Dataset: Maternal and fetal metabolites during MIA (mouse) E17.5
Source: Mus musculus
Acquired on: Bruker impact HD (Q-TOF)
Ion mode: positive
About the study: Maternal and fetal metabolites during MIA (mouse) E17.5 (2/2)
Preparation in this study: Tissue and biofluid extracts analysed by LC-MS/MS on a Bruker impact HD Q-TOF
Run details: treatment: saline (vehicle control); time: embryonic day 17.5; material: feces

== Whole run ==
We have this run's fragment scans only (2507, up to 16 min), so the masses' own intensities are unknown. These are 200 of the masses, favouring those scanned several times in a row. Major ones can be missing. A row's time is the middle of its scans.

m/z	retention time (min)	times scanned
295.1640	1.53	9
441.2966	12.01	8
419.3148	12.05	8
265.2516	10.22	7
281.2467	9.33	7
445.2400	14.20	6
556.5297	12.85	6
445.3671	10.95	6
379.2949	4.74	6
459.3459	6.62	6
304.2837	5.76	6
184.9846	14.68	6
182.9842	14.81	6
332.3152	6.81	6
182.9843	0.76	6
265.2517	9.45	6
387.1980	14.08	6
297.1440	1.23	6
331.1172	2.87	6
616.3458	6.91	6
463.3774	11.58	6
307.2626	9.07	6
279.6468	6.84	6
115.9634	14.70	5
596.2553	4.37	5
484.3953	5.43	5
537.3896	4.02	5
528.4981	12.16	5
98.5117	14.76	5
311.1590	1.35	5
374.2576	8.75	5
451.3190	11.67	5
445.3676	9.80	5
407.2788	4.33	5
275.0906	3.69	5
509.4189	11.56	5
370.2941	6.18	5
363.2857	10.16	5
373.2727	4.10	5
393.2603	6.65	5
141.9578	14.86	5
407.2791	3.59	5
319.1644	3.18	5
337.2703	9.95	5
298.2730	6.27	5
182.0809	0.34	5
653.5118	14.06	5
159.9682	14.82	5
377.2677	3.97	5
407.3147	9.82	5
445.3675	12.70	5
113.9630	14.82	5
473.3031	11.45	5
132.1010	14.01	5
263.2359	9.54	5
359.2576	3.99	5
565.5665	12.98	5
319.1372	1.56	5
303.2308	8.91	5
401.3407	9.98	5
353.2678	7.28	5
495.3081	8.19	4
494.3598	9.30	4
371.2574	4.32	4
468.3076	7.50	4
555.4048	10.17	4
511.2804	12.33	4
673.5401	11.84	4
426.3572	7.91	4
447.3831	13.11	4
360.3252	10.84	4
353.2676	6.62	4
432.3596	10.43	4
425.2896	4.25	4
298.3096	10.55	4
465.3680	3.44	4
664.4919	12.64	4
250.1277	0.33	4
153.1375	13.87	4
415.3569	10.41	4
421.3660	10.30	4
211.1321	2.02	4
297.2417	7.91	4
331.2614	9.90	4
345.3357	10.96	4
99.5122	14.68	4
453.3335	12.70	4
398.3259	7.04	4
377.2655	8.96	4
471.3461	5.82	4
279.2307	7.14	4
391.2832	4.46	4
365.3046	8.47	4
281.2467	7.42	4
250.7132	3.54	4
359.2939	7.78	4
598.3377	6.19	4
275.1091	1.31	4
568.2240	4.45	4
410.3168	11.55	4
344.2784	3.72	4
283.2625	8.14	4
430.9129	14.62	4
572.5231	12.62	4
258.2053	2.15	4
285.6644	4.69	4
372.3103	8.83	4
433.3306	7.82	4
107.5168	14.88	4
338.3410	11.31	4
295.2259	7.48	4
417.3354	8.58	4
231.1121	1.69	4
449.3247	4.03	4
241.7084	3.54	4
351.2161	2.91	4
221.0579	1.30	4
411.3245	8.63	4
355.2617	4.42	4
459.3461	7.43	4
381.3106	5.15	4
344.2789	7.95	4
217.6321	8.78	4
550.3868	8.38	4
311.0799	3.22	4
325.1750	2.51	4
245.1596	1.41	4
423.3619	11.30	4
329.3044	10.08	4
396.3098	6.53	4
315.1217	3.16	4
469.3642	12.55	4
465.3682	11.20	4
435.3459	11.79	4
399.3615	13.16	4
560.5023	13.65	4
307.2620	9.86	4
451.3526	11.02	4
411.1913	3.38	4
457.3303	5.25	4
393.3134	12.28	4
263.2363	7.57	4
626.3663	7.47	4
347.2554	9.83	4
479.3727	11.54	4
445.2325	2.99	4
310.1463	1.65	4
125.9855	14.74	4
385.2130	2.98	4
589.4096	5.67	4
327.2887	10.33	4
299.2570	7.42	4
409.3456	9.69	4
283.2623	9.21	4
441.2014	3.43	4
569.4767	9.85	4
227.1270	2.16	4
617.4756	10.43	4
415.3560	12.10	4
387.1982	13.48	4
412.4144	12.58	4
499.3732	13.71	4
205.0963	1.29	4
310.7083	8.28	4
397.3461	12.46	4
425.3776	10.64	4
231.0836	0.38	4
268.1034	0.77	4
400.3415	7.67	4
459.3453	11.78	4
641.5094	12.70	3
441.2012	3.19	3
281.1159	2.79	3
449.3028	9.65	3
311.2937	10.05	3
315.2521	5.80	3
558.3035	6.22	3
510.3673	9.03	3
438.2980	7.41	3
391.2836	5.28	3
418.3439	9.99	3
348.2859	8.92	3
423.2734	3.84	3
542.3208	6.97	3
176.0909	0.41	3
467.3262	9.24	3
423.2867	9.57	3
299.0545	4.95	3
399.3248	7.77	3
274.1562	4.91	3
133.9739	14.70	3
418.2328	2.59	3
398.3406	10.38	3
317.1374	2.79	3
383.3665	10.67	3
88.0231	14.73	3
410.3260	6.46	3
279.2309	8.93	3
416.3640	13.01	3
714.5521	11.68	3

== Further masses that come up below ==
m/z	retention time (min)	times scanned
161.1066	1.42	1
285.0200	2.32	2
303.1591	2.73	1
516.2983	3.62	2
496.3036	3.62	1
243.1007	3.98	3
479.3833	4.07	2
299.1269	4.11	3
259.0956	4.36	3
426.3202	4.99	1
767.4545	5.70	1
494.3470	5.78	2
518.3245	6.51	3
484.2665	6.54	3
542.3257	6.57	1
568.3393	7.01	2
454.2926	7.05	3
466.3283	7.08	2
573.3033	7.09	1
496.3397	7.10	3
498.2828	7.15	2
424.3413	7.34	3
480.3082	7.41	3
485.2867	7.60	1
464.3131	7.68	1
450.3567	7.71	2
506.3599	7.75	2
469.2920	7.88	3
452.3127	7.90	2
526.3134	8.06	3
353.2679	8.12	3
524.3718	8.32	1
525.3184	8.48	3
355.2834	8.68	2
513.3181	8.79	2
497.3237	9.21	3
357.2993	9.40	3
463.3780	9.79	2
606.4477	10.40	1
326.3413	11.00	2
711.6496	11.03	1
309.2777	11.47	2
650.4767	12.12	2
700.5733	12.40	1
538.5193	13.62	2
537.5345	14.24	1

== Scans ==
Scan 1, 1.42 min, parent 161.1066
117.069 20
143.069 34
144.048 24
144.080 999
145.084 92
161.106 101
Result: Tentatively Tryptamine, NCCc1c[nH]c2ccccc12 (C10H12N2, [M+H]+).
Possible structures for C10H12N2 [M+H]+ (probability):
  Tryptamine, NCCc1c[nH]c2ccccc12: 0.69
  other: 0.31
Annotated peaks:
  144.080: C10H10N+ loss of NH3
  161.106: C10H13N2+ precursor

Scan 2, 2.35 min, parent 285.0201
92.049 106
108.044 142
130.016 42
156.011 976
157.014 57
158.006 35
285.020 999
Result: Level 2: Sulfachloropyridazine | C10H9ClN4O2S | [M+H]+ | Nc1ccc(S(=O)(=O)Nc2ccc(Cl)nn2)cc1 The spectrum does not separate it from Sulfaclozine (Nc1ccc(S(=O)(=O)Nc2cncc(Cl)n2)cc1).
Annotated peaks:
  92.049: C6H6N+
  108.044: C6H6NO+
  130.016: C4H5ClN3+
  156.011: C6H6NO2S+
  285.020: C10H10ClN4O2S+ precursor

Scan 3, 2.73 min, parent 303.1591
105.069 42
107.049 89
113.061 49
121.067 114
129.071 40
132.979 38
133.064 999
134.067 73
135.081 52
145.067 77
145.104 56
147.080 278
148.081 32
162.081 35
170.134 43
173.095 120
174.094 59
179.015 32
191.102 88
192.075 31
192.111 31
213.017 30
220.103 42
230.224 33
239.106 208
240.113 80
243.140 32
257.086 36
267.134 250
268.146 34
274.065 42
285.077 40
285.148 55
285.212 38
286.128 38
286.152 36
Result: Tentatively Enterodiol, OCC(Cc1cccc(O)c1)C(CO)Cc1cccc(O)c1 (C18H22O4, [M+H]+).
Possible structures for C18H22O4 [M+H]+ (probability):
  Enterodiol, OCC(Cc1cccc(O)c1)C(CO)Cc1cccc(O)c1: 0.51
  other: 0.49
Annotated peaks:
  105.069: C8H9+
  107.049: C7H7O+
  133.064: C9H9O+
  147.080: C10H11O+
  173.095: C12H13O+
  239.106: C16H15O2+
  285.148: C18H21O3+ loss of H2O

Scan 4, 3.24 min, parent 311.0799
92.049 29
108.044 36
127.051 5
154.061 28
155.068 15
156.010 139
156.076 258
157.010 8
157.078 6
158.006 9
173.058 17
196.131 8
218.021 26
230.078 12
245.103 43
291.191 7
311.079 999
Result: C12H14N4O4S, seen as [M+H]+. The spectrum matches Sulfadimethoxine, COc1cc(NS(=O)(=O)c2ccc(N)cc2)nc(OC)n1 (MSI level 2). Alternative with the same formula: Sulfadoxine (COc1ncnc(NS(=O)(=O)c2ccc(N)cc2)c1OC).
Annotated peaks:
  92.049: C6H6N+
  108.044: C6H6NO+
  154.061: C6H8N3O2+
  156.010: C6H6NO2S+
  156.076: C6H10N3O2+
  218.021: C6H8N3O4S+ loss of C6H7N
  245.103: C12H13N4O2+ loss of H2O2S
  311.079: C12H15N4O4S+ precursor

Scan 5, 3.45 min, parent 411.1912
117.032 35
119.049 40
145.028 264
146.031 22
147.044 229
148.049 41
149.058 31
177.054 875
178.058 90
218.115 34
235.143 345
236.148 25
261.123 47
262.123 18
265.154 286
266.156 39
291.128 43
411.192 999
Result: Likely COc1cc(C=CC(=O)NCCCCNC(=O)C=Cc2ccc(O)cc2)ccc1O (C23H26N2O5, [M+H]+). Class: Cinnamic acids and derivatives.
Possible structures for C23H26N2O5 [M+H]+ (probability):
  COc1cc(C=CC(=O)NCCCCNC(=O)C=Cc2ccc(O)cc2)ccc1O: 0.72
  Coumaroyl feruloylputrescine, COc1cc(C=CC(=O)N(CCCCN)C(=O)C=Cc2ccc(O)cc2)ccc1O: 0.04
  other: 0.24
Annotated peaks:
  117.032: C8H5O+
  119.049: C8H7O+ (piece *C=Cc1ccc(O)cc1)
  145.028: C9H5O2+
  147.044: C9H7O2+ coumaroyl acylium
  177.054: C10H9O3+ feruloyl acylium
  235.143: C13H19N2O2+ (piece *NCCCCNC(=O)C=Cc1ccc(O)cc1)
  261.123: C14H17N2O3+
  265.154: C14H21N2O3+
  411.192: C23H27N2O5+ precursor

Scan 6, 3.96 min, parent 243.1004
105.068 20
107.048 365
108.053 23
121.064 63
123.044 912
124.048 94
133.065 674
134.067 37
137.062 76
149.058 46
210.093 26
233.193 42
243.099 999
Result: Putatively Equol (C15H14O3, [M+H]+): Oc1ccc(C2COc3cc(O)ccc3C2)cc1.
Annotated peaks:
  107.048: C7H7O+ hydroxybenzyl
  121.064: C8H9O+
  123.044: C7H7O2+
  133.065: C9H9O+
  149.058: C9H9O2+ (piece *C1COc2cc(O)ccc2C1)
  243.099: C15H15O3+ precursor

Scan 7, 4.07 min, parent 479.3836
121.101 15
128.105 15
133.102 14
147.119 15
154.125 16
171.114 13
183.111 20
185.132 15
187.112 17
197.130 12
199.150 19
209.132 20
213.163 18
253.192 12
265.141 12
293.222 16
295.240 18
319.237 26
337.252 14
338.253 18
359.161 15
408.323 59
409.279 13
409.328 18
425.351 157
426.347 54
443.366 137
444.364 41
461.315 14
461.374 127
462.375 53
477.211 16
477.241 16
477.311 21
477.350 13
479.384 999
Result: [M+H]+ of C28H50N2O4; probably Putrescine-CA, CC(CCC(=O)NCCCCN)C1CCC2C3C(O)CC4CC(O)CCC4(C)C3CC(O)C12C or a near isomer.
Possible structures for C28H50N2O4 [M+H]+ (probability):
  Putrescine-CA, CC(CCC(=O)NCCCCN)C1CCC2C3C(O)CC4CC(O)CCC4(C)C3CC(O)C12C: 0.47
  CC(CCC(=O)NCCCCN)C1CCC2C3C(O)C(O)C4CC(O)CCC4(C)C3CCC12C (in silico): 0.03
  other: 0.50
Annotated peaks:
  121.101: C9H13+
  185.132: C14H17+
  187.112: C13H15O+
  209.132: C16H17+
  213.163: C16H21+
  293.222: C17H29N2O2+
  319.237: C19H31N2O2+
  408.323: C28H42NO+
  425.351: C28H45N2O+ loss of 3 H2O
  461.374: C28H49N2O3+ loss of H2O
  479.384: C28H51N2O4+ precursor

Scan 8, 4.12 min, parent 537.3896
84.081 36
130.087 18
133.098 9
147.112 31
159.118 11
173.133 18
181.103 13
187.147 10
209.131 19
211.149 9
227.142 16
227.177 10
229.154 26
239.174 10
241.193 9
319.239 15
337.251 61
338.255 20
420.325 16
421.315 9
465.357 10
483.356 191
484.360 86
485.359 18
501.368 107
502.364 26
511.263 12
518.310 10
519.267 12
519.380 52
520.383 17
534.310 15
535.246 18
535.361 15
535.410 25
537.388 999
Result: Tentative: Lys-CA (C30H52N2O6, [M+H]+), CC(CCC(=O)NC(CCCCN)C(=O)O)C1CCC2C3C(O)CC4CC(O)CCC4(C)C3CC(O)C12C, or a close isomer.
Annotated peaks:
  84.081: C5H10N+
  130.087: C6H12NO2+
  147.112: C6H15N2O2+
  209.131: C16H17+
  227.142: C16H19O+
  229.154: C11H21N2O3+
  420.325: C29H42NO+
  483.356: C30H47N2O3+ loss of 3 H2O
  501.368: C30H49N2O4+ loss of 2 H2O
  519.380: C30H51N2O5+ loss of H2O
  537.388: C30H53N2O6+ precursor

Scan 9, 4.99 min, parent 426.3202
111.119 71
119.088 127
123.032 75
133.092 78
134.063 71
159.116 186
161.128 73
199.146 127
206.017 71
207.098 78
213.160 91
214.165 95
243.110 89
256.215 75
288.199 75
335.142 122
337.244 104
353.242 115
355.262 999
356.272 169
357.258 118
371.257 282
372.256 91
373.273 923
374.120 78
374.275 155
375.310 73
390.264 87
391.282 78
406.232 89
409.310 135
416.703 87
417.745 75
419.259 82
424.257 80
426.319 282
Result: Tentatively cholic acid, CC(CCC(=O)O)C1CCC2C3C(O)CC4CC(O)CCC4(C)C3CC(O)C12C or a related isomer (C24H40O5, [M+NH4]+). Class: Steroids and steroid derivatives.
Possible structures for C24H40O5 [M+NH4]+ (probability):
  cholic acid, CC(CCC(=O)O)C1CCC2C3C(O)CC4CC(O)CCC4(C)C3CC(O)C12C: 0.10
  1,3,12-Trihydroxycholan-24-oic acid, CC(CCC(=O)O)C1CCC2C3CCC4CC(O)CC(O)C4(C)C3CC(O)C12C: 0.08
  1beta,3alpha,7alpha-Trihydroxy-5beta-cholan-24-oic Acid, CC(CCC(=O)O)C1CCC2C3C(O)CC4CC(O)CC(O)C4(C)C3CCC12C: 0.05
  other: 0.77
Annotated peaks:
  159.116: C12H15+
  355.262: C24H35O2+
  373.273: C24H37O3+ loss of 2 H2O + NH3
  391.282: C24H39O4+ loss of H2O + NH3
  426.319: C24H44NO5+ precursor

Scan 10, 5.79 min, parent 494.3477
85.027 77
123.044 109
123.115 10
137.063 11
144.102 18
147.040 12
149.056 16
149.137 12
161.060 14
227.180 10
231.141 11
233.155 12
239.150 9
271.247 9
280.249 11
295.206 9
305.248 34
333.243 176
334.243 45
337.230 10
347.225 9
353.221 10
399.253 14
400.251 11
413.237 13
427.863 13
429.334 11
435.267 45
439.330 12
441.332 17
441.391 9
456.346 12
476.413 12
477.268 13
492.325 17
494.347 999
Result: [M+H]+ of CAR 21:4;O2, C28H47NO6 (rule-based lipid annotation). The places of the oxygens and of any double bond are not determined.
Annotated peaks:
  85.027: C4H5O2+
  123.044: C7H7O2+
  144.102: C7H14NO2+
  399.253: C25H35O4+
  494.347: C28H48NO6+ precursor

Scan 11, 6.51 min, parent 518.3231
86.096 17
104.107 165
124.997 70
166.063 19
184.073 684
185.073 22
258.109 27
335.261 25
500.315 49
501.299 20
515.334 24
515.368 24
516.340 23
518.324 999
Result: lysophosphatidylcholine; LPC 18:3; C26H48NO7P; [M+H]+.
Annotated peaks:
  104.107: C5H14NO+
  184.073: C5H15NO4P+
  518.324: C26H49NO7P+ precursor

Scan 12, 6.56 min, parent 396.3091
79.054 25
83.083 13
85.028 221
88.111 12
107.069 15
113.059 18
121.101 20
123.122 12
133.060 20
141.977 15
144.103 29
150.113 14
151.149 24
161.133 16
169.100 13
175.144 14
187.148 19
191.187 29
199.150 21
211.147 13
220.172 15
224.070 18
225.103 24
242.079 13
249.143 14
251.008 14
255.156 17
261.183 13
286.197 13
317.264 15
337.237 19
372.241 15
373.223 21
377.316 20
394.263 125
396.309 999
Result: acylcarnitine; CAR 16:2; C23H41NO4; [M+H]+.
Annotated peaks:
  79.054: C6H7+
  85.028: C4H5O2+
  88.111: C5H14N+
  113.059: C6H9O2+
  121.101: C9H13+
  161.133: C12H17+
  169.100: C13H13+
  187.148: C14H19+
  211.147: C16H19+
  337.237: C20H33O4+ loss of C3H9N
  396.309: C23H42NO4+ precursor

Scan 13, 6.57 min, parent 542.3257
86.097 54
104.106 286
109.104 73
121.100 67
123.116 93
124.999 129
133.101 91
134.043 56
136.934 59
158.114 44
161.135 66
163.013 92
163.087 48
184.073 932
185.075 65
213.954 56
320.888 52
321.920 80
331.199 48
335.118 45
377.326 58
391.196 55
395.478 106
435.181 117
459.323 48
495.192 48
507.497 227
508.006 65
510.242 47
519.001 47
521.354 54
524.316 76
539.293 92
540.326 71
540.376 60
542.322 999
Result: Fragments are those of a lysophosphatidylcholine. Mass fits LPC 20:5, C28H48NO7P, as [M+H]+. Double-bond position and branching are not determined.
Annotated peaks:
  104.106: C5H14NO+
  123.116: C9H15+
  124.999: C2H6O4P+
  133.101: C10H13+
  184.073: C5H15NO4P+
  459.323: C25H48O5P+ loss of C3HNO2
  542.322: C28H49NO7P+ precursor

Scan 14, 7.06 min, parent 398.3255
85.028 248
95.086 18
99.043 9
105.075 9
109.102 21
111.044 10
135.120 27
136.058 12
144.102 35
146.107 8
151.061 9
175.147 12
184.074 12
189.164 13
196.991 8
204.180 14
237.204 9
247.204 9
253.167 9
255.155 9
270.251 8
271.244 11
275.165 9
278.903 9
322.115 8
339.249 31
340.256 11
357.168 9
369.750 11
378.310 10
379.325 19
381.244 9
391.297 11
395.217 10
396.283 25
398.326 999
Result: Lipid: CAR 16:1 (C23H43NO4, [M+H]+).
Annotated peaks:
  85.028: C4H5O2+
  95.086: C7H11+
  144.102: C7H14NO2+
  175.147: C13H19+
  398.326: C23H44NO4+ precursor

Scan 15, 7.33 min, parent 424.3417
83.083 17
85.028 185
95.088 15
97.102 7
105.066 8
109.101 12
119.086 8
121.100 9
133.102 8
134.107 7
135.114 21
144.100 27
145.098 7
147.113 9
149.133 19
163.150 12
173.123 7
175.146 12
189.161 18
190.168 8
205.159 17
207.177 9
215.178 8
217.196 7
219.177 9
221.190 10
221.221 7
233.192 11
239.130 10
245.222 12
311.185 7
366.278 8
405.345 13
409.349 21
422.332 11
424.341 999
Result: Fragments are those of a acylcarnitine. Mass fits CAR 18:2, C25H45NO4, as [M+H]+. The chain is known only by its carbons and double bonds.
Annotated peaks:
  85.028: C4H5O2+
  109.101: C8H13+
  119.086: C9H11+
  121.100: C9H13+
  133.102: C10H13+
  205.159: C14H21O+
  215.178: C16H23+
  221.190: C15H25O+
  424.341: C25H46NO4+ precursor

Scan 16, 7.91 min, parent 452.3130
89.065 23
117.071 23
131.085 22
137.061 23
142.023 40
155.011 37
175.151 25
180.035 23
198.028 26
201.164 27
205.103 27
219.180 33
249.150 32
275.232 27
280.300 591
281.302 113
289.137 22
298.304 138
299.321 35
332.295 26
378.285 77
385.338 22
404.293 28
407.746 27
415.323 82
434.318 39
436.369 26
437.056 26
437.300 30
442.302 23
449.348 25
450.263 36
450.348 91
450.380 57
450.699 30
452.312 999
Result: Probably LPE O-17:1, C22H46NO6P, as [M+H]+.
Annotated peaks:
  280.300: C19H38N+
  404.293: C21H43NO4P+ loss of CH4O2
  452.312: C22H47NO6P+ precursor

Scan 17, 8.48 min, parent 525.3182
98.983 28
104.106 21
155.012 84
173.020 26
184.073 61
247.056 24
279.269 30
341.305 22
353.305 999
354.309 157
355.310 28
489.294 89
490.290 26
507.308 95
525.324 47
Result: A weak lead: LPG 19:1, C25H49O9P, [M+H]+.
Annotated peaks:
  353.305: C22H41O3+
  489.294: C25H46O7P+ loss of 2 H2O
  507.308: C25H48O8P+ loss of H2O

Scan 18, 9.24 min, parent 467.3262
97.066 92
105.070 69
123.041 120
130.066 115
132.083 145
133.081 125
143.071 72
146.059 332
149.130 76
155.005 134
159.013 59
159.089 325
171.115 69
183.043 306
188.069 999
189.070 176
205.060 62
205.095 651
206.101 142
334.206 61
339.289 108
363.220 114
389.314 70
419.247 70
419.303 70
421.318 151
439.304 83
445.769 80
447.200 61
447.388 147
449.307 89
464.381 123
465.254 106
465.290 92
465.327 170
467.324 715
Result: Probably FA 18:2 amide of tryptophan, C29H42N2O3, as [M+H]+.
Annotated peaks:
  105.070: C8H9+
  146.059: C9H8NO+
  171.115: C13H15+
  183.043: C12H7O2+
  188.069: C11H10NO2+
  205.060: C10H9N2O3+
  339.289: C21H39O3+
  363.220: C24H29NO2+•
  419.303: C28H39N2O+ loss of CH4O2
  421.318: C28H41N2O+ loss of CH2O2
  467.324: C29H43N2O3+ precursor

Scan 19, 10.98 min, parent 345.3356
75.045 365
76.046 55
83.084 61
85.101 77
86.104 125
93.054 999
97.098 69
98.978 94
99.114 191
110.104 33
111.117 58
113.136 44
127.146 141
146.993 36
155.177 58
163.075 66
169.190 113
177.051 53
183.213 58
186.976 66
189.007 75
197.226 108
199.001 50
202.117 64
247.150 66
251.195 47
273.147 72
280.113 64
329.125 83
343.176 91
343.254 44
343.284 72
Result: Probably MG O-18:0, C21H44O3, as [M+H]+.
Annotated peaks:
  85.101: C6H13+
  93.054: C3H9O3+
  111.117: C8H15+
  197.226: C14H29+

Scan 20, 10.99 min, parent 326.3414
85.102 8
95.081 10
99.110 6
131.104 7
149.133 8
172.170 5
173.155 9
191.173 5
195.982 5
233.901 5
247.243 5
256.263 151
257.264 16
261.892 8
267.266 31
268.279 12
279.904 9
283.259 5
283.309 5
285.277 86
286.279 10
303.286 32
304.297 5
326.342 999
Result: Tentatively amylamine-C16:0, CCCCCCCCCCCCCCCC(=O)NCCCCC or a related isomer (C21H43NO, [M+H]+).
Possible structures for C21H43NO [M+H]+ (probability):
  amylamine-C16:0, CCCCCCCCCCCCCCCC(=O)NCCCCC: 0.09
  CCCCCCCCCCCCCCCC(=O)NCC(C)CC (in silico): 0.04
  N-(3-methylbutyl)hexadecanamide, CCCCCCCCCCCCCCCC(=O)NCCC(C)C: 0.04
  other: 0.83
Annotated peaks:
  85.102: C6H13+
  149.133: C11H17+
  256.263: C16H34NO+ loss of C5H10
  267.266: C18H35O+ loss of C3H9N
  326.342: C21H44NO+ precursor

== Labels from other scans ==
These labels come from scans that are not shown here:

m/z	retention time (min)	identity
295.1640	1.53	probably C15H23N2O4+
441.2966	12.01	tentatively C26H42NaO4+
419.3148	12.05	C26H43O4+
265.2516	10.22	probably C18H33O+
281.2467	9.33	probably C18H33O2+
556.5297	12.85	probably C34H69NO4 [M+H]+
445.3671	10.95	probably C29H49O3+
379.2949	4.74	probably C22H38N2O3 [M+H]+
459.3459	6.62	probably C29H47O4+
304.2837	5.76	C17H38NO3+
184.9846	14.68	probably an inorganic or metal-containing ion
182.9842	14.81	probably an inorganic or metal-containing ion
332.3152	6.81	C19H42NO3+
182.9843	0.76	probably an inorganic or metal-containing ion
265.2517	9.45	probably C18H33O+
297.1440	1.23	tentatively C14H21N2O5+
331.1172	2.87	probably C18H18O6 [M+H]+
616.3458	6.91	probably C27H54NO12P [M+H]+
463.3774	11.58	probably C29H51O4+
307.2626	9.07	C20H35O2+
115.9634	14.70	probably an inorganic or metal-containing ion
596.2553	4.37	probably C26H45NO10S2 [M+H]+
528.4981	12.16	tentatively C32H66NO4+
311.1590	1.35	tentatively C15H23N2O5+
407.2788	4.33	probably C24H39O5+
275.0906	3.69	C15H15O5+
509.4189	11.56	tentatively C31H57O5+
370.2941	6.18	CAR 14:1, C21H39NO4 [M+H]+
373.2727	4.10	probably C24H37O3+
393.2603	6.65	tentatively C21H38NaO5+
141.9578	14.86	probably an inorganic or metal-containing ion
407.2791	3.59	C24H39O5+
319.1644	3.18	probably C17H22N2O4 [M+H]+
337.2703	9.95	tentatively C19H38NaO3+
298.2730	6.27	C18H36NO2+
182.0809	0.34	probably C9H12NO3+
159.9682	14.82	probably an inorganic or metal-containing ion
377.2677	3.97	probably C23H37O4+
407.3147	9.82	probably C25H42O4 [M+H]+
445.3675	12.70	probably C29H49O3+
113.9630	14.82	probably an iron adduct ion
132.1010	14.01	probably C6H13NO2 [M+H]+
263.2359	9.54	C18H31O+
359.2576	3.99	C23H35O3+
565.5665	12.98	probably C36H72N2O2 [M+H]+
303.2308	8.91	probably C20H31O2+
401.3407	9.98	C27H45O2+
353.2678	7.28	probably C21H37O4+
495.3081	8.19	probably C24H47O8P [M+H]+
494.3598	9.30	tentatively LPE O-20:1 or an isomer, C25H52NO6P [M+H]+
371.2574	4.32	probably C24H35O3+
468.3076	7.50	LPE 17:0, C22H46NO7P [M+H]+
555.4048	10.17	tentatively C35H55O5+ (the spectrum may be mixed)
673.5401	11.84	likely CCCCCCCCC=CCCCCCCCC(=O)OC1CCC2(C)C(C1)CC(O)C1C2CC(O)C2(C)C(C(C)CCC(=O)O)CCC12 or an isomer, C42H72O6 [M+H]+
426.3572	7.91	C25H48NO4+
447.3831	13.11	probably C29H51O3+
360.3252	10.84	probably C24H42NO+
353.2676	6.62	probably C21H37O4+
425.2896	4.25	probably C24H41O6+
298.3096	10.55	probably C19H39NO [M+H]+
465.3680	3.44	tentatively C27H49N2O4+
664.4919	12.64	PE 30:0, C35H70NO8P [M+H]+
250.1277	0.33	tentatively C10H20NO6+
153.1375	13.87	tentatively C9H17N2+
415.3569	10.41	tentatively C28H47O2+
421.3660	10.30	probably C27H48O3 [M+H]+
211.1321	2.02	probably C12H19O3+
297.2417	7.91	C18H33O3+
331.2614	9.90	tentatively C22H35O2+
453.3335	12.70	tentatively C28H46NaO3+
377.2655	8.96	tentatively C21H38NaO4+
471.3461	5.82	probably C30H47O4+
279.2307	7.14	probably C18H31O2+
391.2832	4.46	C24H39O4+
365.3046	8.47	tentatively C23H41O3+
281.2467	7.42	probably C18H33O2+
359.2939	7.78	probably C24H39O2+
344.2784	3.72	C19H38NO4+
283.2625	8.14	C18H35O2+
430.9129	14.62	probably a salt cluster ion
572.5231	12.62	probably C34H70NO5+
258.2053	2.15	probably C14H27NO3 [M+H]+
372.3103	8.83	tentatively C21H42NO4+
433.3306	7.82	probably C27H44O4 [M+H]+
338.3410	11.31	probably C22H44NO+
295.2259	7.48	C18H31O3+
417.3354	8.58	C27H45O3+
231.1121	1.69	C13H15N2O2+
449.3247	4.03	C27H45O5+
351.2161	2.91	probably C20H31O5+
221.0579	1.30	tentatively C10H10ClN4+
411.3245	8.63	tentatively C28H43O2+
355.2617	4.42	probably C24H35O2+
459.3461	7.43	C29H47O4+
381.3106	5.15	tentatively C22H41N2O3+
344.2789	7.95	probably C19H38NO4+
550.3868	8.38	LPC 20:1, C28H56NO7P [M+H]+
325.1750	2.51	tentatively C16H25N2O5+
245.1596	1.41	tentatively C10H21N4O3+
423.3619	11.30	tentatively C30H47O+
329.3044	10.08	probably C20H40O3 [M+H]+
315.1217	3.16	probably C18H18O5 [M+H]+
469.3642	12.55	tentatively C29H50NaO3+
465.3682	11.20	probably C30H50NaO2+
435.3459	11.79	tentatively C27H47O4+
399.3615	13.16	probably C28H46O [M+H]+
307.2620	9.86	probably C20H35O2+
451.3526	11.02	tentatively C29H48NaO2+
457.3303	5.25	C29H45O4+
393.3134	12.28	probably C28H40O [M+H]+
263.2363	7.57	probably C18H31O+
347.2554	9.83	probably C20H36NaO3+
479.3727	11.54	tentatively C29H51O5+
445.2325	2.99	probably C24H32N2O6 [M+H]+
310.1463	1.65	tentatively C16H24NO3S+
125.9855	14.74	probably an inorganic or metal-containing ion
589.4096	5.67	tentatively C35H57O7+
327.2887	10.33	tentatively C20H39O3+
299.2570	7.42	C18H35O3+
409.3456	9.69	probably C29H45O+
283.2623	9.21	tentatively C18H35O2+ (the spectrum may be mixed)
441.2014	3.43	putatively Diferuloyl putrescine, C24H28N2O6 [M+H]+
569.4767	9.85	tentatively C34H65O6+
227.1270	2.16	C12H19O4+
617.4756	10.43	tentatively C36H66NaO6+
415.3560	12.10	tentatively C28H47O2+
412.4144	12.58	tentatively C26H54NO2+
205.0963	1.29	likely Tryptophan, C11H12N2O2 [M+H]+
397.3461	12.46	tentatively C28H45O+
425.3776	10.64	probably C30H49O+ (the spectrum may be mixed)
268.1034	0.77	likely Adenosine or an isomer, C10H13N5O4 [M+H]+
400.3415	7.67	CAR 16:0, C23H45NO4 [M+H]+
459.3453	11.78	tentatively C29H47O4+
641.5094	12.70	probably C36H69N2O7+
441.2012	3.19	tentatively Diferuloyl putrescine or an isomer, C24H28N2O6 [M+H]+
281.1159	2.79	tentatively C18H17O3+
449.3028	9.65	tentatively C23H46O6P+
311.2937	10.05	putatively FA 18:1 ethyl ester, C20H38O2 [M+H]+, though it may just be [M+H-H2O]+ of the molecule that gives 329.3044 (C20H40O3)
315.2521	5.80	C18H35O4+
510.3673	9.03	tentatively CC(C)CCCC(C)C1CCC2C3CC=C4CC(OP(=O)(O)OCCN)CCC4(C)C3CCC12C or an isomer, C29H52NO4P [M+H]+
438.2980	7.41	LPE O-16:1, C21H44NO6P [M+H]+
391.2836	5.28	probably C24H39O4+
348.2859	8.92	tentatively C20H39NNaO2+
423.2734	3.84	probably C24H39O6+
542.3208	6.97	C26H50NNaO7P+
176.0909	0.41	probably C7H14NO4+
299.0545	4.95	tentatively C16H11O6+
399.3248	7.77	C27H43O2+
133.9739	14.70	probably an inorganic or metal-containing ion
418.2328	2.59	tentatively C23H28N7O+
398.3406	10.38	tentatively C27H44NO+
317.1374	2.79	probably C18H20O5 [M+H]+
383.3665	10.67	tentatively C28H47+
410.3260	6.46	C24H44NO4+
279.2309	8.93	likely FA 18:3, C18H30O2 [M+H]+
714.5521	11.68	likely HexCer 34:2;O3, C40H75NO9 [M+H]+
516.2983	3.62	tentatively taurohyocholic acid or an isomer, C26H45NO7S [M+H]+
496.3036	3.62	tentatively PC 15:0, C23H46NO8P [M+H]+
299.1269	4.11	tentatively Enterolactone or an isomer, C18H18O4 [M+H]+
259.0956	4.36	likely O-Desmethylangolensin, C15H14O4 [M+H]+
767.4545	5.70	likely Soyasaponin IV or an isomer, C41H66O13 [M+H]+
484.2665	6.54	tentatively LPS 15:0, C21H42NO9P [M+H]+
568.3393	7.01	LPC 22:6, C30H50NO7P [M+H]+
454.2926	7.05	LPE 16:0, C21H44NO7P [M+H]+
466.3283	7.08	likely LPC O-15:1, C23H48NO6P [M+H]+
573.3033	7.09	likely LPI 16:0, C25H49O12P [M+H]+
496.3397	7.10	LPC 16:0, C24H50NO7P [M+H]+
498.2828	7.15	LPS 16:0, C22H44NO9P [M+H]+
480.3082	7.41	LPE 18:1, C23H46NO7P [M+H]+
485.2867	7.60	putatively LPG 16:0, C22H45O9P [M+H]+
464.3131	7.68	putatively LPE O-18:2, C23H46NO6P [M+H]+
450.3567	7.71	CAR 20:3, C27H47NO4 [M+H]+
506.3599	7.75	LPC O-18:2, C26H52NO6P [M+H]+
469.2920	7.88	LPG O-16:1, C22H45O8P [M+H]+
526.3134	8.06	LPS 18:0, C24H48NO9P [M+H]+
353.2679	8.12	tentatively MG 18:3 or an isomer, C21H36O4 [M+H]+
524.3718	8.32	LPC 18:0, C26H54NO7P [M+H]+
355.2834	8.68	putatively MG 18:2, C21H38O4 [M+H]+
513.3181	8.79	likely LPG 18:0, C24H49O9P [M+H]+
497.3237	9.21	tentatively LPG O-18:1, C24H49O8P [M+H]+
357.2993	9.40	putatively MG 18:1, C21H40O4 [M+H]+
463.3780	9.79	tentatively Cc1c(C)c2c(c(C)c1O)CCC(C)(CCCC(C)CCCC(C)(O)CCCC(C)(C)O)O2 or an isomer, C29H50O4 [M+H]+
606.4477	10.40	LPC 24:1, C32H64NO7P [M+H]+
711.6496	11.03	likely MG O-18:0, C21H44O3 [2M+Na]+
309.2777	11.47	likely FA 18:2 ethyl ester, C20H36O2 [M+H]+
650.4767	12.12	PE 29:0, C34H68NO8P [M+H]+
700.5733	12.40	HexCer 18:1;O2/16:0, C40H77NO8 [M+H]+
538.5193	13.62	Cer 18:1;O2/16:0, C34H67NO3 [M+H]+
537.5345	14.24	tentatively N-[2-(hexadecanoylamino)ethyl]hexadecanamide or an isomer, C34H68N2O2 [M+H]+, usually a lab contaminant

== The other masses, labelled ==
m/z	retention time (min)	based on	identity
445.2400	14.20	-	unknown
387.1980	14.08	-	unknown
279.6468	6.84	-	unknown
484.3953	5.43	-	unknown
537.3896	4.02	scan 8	tentatively Lys-CA or an isomer, C30H52N2O6 [M+H]+
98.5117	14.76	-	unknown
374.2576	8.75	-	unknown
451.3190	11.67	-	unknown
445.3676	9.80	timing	probably [M+H-H2O]+ of the molecule that gives 463.3780 (C29H50O4)
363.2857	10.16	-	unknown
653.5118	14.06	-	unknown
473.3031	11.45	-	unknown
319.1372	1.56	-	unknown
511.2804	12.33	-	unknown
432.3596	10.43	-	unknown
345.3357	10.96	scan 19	likely MG O-18:0, C21H44O3 [M+H]+
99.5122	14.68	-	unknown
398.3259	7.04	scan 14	CAR 16:1, C23H43NO4 [M+H]+
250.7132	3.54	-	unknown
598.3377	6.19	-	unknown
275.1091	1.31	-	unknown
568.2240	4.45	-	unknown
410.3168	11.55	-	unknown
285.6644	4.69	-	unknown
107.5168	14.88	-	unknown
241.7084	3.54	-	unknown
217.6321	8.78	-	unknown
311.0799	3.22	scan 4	putatively Sulfadimethoxine or an isomer, C12H14N4O4S [M+H]+, often an added standard
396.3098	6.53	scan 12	CAR 16:2, C23H41NO4 [M+H]+
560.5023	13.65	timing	probably [M+Na]+ of the molecule that gives 538.5193 (Cer 18:1;O2/16:0)
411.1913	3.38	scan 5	likely COc1cc(C=CC(=O)NCCCCNC(=O)C=Cc2ccc(O)cc2)ccc1O, C23H26N2O5 [M+H]+
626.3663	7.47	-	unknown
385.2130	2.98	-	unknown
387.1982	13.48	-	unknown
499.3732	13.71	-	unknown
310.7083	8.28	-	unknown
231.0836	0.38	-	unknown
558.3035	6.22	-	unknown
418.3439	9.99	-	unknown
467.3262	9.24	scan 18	likely FA 18:2 amide of tryptophan, C29H42N2O3 [M+H]+
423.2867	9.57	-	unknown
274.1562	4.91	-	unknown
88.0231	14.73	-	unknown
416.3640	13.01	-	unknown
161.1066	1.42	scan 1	tentatively Tryptamine, C10H12N2 [M+H]+
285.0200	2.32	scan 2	putatively Sulfachloropyridazine or an isomer, C10H9ClN4O2S [M+H]+, often an added standard
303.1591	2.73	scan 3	tentatively Enterodiol, C18H22O4 [M+H]+
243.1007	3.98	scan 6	putatively Equol, C15H14O3 [M+H]+
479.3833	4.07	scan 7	likely Putrescine-CA or an isomer, C28H50N2O4 [M+H]+
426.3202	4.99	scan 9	tentatively cholic acid or an isomer, C24H40O5 [M+NH4]+
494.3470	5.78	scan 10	CAR 21:4;O2, C28H47NO6 [M+H]+
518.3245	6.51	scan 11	LPC 18:3, C26H48NO7P [M+H]+
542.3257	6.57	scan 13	LPC 20:5, C28H48NO7P [M+H]+
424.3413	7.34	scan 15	CAR 18:2, C25H45NO4 [M+H]+
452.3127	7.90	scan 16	likely LPE O-17:1, C22H46NO6P [M+H]+
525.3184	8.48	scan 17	tentatively LPG 19:1, C25H49O9P [M+H]+
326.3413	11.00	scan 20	tentatively amylamine-C16:0 or an isomer, C21H43NO [M+H]+, usually a lab contaminant

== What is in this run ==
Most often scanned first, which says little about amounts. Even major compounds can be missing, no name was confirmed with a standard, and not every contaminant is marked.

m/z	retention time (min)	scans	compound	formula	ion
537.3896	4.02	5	tentatively Lys-CA or an isomer	C30H52N2O6	[M+H]+
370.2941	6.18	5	CAR 14:1	C21H39NO4	[M+H]+
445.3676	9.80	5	tentatively Cc1c(C)c2c(c(C)c1O)CCC(C)(CCCC(C)CCCC(C)(O)CCCC(C)(C)O)O2 or an isomer	C29H50O4	probably [M+H-H2O]+
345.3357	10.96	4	likely MG O-18:0	C21H44O3	[M+H]+
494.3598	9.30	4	tentatively LPE O-20:1 or an isomer	C25H52NO6P	[M+H]+
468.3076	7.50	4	LPE 17:0	C22H46NO7P	[M+H]+
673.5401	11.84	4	likely CCCCCCCCC=CCCCCCCCC(=O)OC1CCC2(C)C(C1)CC(O)C1C2CC(O)C2(C)C(C(C)CCC(=O)O)CCC12 or an isomer	C42H72O6	[M+H]+
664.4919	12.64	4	PE 30:0	C35H70NO8P	[M+H]+
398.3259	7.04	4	CAR 16:1	C23H43NO4	[M+H]+
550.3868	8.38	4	LPC 20:1	C28H56NO7P	[M+H]+
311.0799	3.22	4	putatively Sulfadimethoxine or an isomer, often an added standard	C12H14N4O4S	[M+H]+
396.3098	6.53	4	CAR 16:2	C23H41NO4	[M+H]+
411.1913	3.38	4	likely COc1cc(C=CC(=O)NCCCCNC(=O)C=Cc2ccc(O)cc2)ccc1O	C23H26N2O5	[M+H]+
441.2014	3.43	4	putatively Diferuloyl putrescine	C24H28N2O6	[M+H]+
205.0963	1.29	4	likely Tryptophan	C11H12N2O2	[M+H]+
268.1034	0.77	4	likely Adenosine or an isomer	C10H13N5O4	[M+H]+
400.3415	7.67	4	CAR 16:0	C23H45NO4	[M+H]+
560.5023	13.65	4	Cer 18:1;O2/16:0	C34H67NO3	probably [M+Na]+
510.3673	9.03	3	tentatively CC(C)CCCC(C)C1CCC2C3CC=C4CC(OP(=O)(O)OCCN)CCC4(C)C3CCC12C or an isomer	C29H52NO4P	[M+H]+
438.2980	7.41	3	LPE O-16:1	C21H44NO6P	[M+H]+
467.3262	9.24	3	likely FA 18:2 amide of tryptophan	C29H42N2O3	[M+H]+
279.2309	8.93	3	likely FA 18:3	C18H30O2	[M+H]+
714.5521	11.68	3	likely HexCer 34:2;O3	C40H75NO9	[M+H]+
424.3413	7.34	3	CAR 18:2	C25H45NO4	[M+H]+
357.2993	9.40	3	putatively MG 18:1	C21H40O4	[M+H]+
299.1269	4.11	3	tentatively Enterolactone or an isomer	C18H18O4	[M+H]+
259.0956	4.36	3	likely O-Desmethylangolensin	C15H14O4	[M+H]+
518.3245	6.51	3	LPC 18:3	C26H48NO7P	[M+H]+
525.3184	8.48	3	tentatively LPG 19:1	C25H49O9P	[M+H]+
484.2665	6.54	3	tentatively LPS 15:0	C21H42NO9P	[M+H]+
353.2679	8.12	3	tentatively MG 18:3 or an isomer	C21H36O4	[M+H]+
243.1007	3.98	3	putatively Equol	C15H14O3	[M+H]+
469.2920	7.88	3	LPG O-16:1	C22H45O8P	[M+H]+
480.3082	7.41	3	LPE 18:1	C23H46NO7P	[M+H]+
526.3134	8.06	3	LPS 18:0	C24H48NO9P	[M+H]+
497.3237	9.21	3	tentatively LPG O-18:1	C24H49O8P	[M+H]+
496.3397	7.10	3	LPC 16:0	C24H50NO7P	[M+H]+
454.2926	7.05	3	LPE 16:0	C21H44NO7P	[M+H]+
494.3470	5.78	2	CAR 21:4;O2	C28H47NO6	[M+H]+
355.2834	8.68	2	putatively MG 18:2	C21H38O4	[M+H]+
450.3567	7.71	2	CAR 20:3	C27H47NO4	[M+H]+
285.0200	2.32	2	putatively Sulfachloropyridazine or an isomer, often an added standard	C10H9ClN4O2S	[M+H]+
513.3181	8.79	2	likely LPG 18:0	C24H49O9P	[M+H]+
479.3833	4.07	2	likely Putrescine-CA or an isomer	C28H50N2O4	[M+H]+
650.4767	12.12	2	PE 29:0	C34H68NO8P	[M+H]+
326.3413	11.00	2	tentatively amylamine-C16:0 or an isomer, usually a lab contaminant	C21H43NO	[M+H]+
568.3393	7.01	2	LPC 22:6	C30H50NO7P	[M+H]+
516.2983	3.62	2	tentatively taurohyocholic acid or an isomer	C26H45NO7S	[M+H]+
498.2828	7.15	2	LPS 16:0	C22H44NO9P	[M+H]+
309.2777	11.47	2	likely FA 18:2 ethyl ester	C20H36O2	[M+H]+
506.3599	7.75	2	LPC O-18:2	C26H52NO6P	[M+H]+
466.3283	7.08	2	likely LPC O-15:1	C23H48NO6P	[M+H]+
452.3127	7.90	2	likely LPE O-17:1	C22H46NO6P	[M+H]+
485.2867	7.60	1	putatively LPG 16:0	C22H45O9P	[M+H]+
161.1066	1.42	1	tentatively Tryptamine	C10H12N2	[M+H]+
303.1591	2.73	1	tentatively Enterodiol	C18H22O4	[M+H]+
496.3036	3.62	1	tentatively PC 15:0	C23H46NO8P	[M+H]+
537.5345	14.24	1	tentatively N-[2-(hexadecanoylamino)ethyl]hexadecanamide or an isomer, usually a lab contaminant	C34H68N2O2	[M+H]+
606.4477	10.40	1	LPC 24:1	C32H64NO7P	[M+H]+
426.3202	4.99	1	tentatively cholic acid or an isomer	C24H40O5	[M+NH4]+
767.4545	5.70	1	likely Soyasaponin IV or an isomer	C41H66O13	[M+H]+
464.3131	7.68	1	putatively LPE O-18:2	C23H46NO6P	[M+H]+
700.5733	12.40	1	HexCer 18:1;O2/16:0	C40H77NO8	[M+H]+
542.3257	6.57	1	LPC 20:5	C28H48NO7P	[M+H]+
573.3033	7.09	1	likely LPI 16:0	C25H49O12P	[M+H]+
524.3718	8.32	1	LPC 18:0	C26H54NO7P	[M+H]+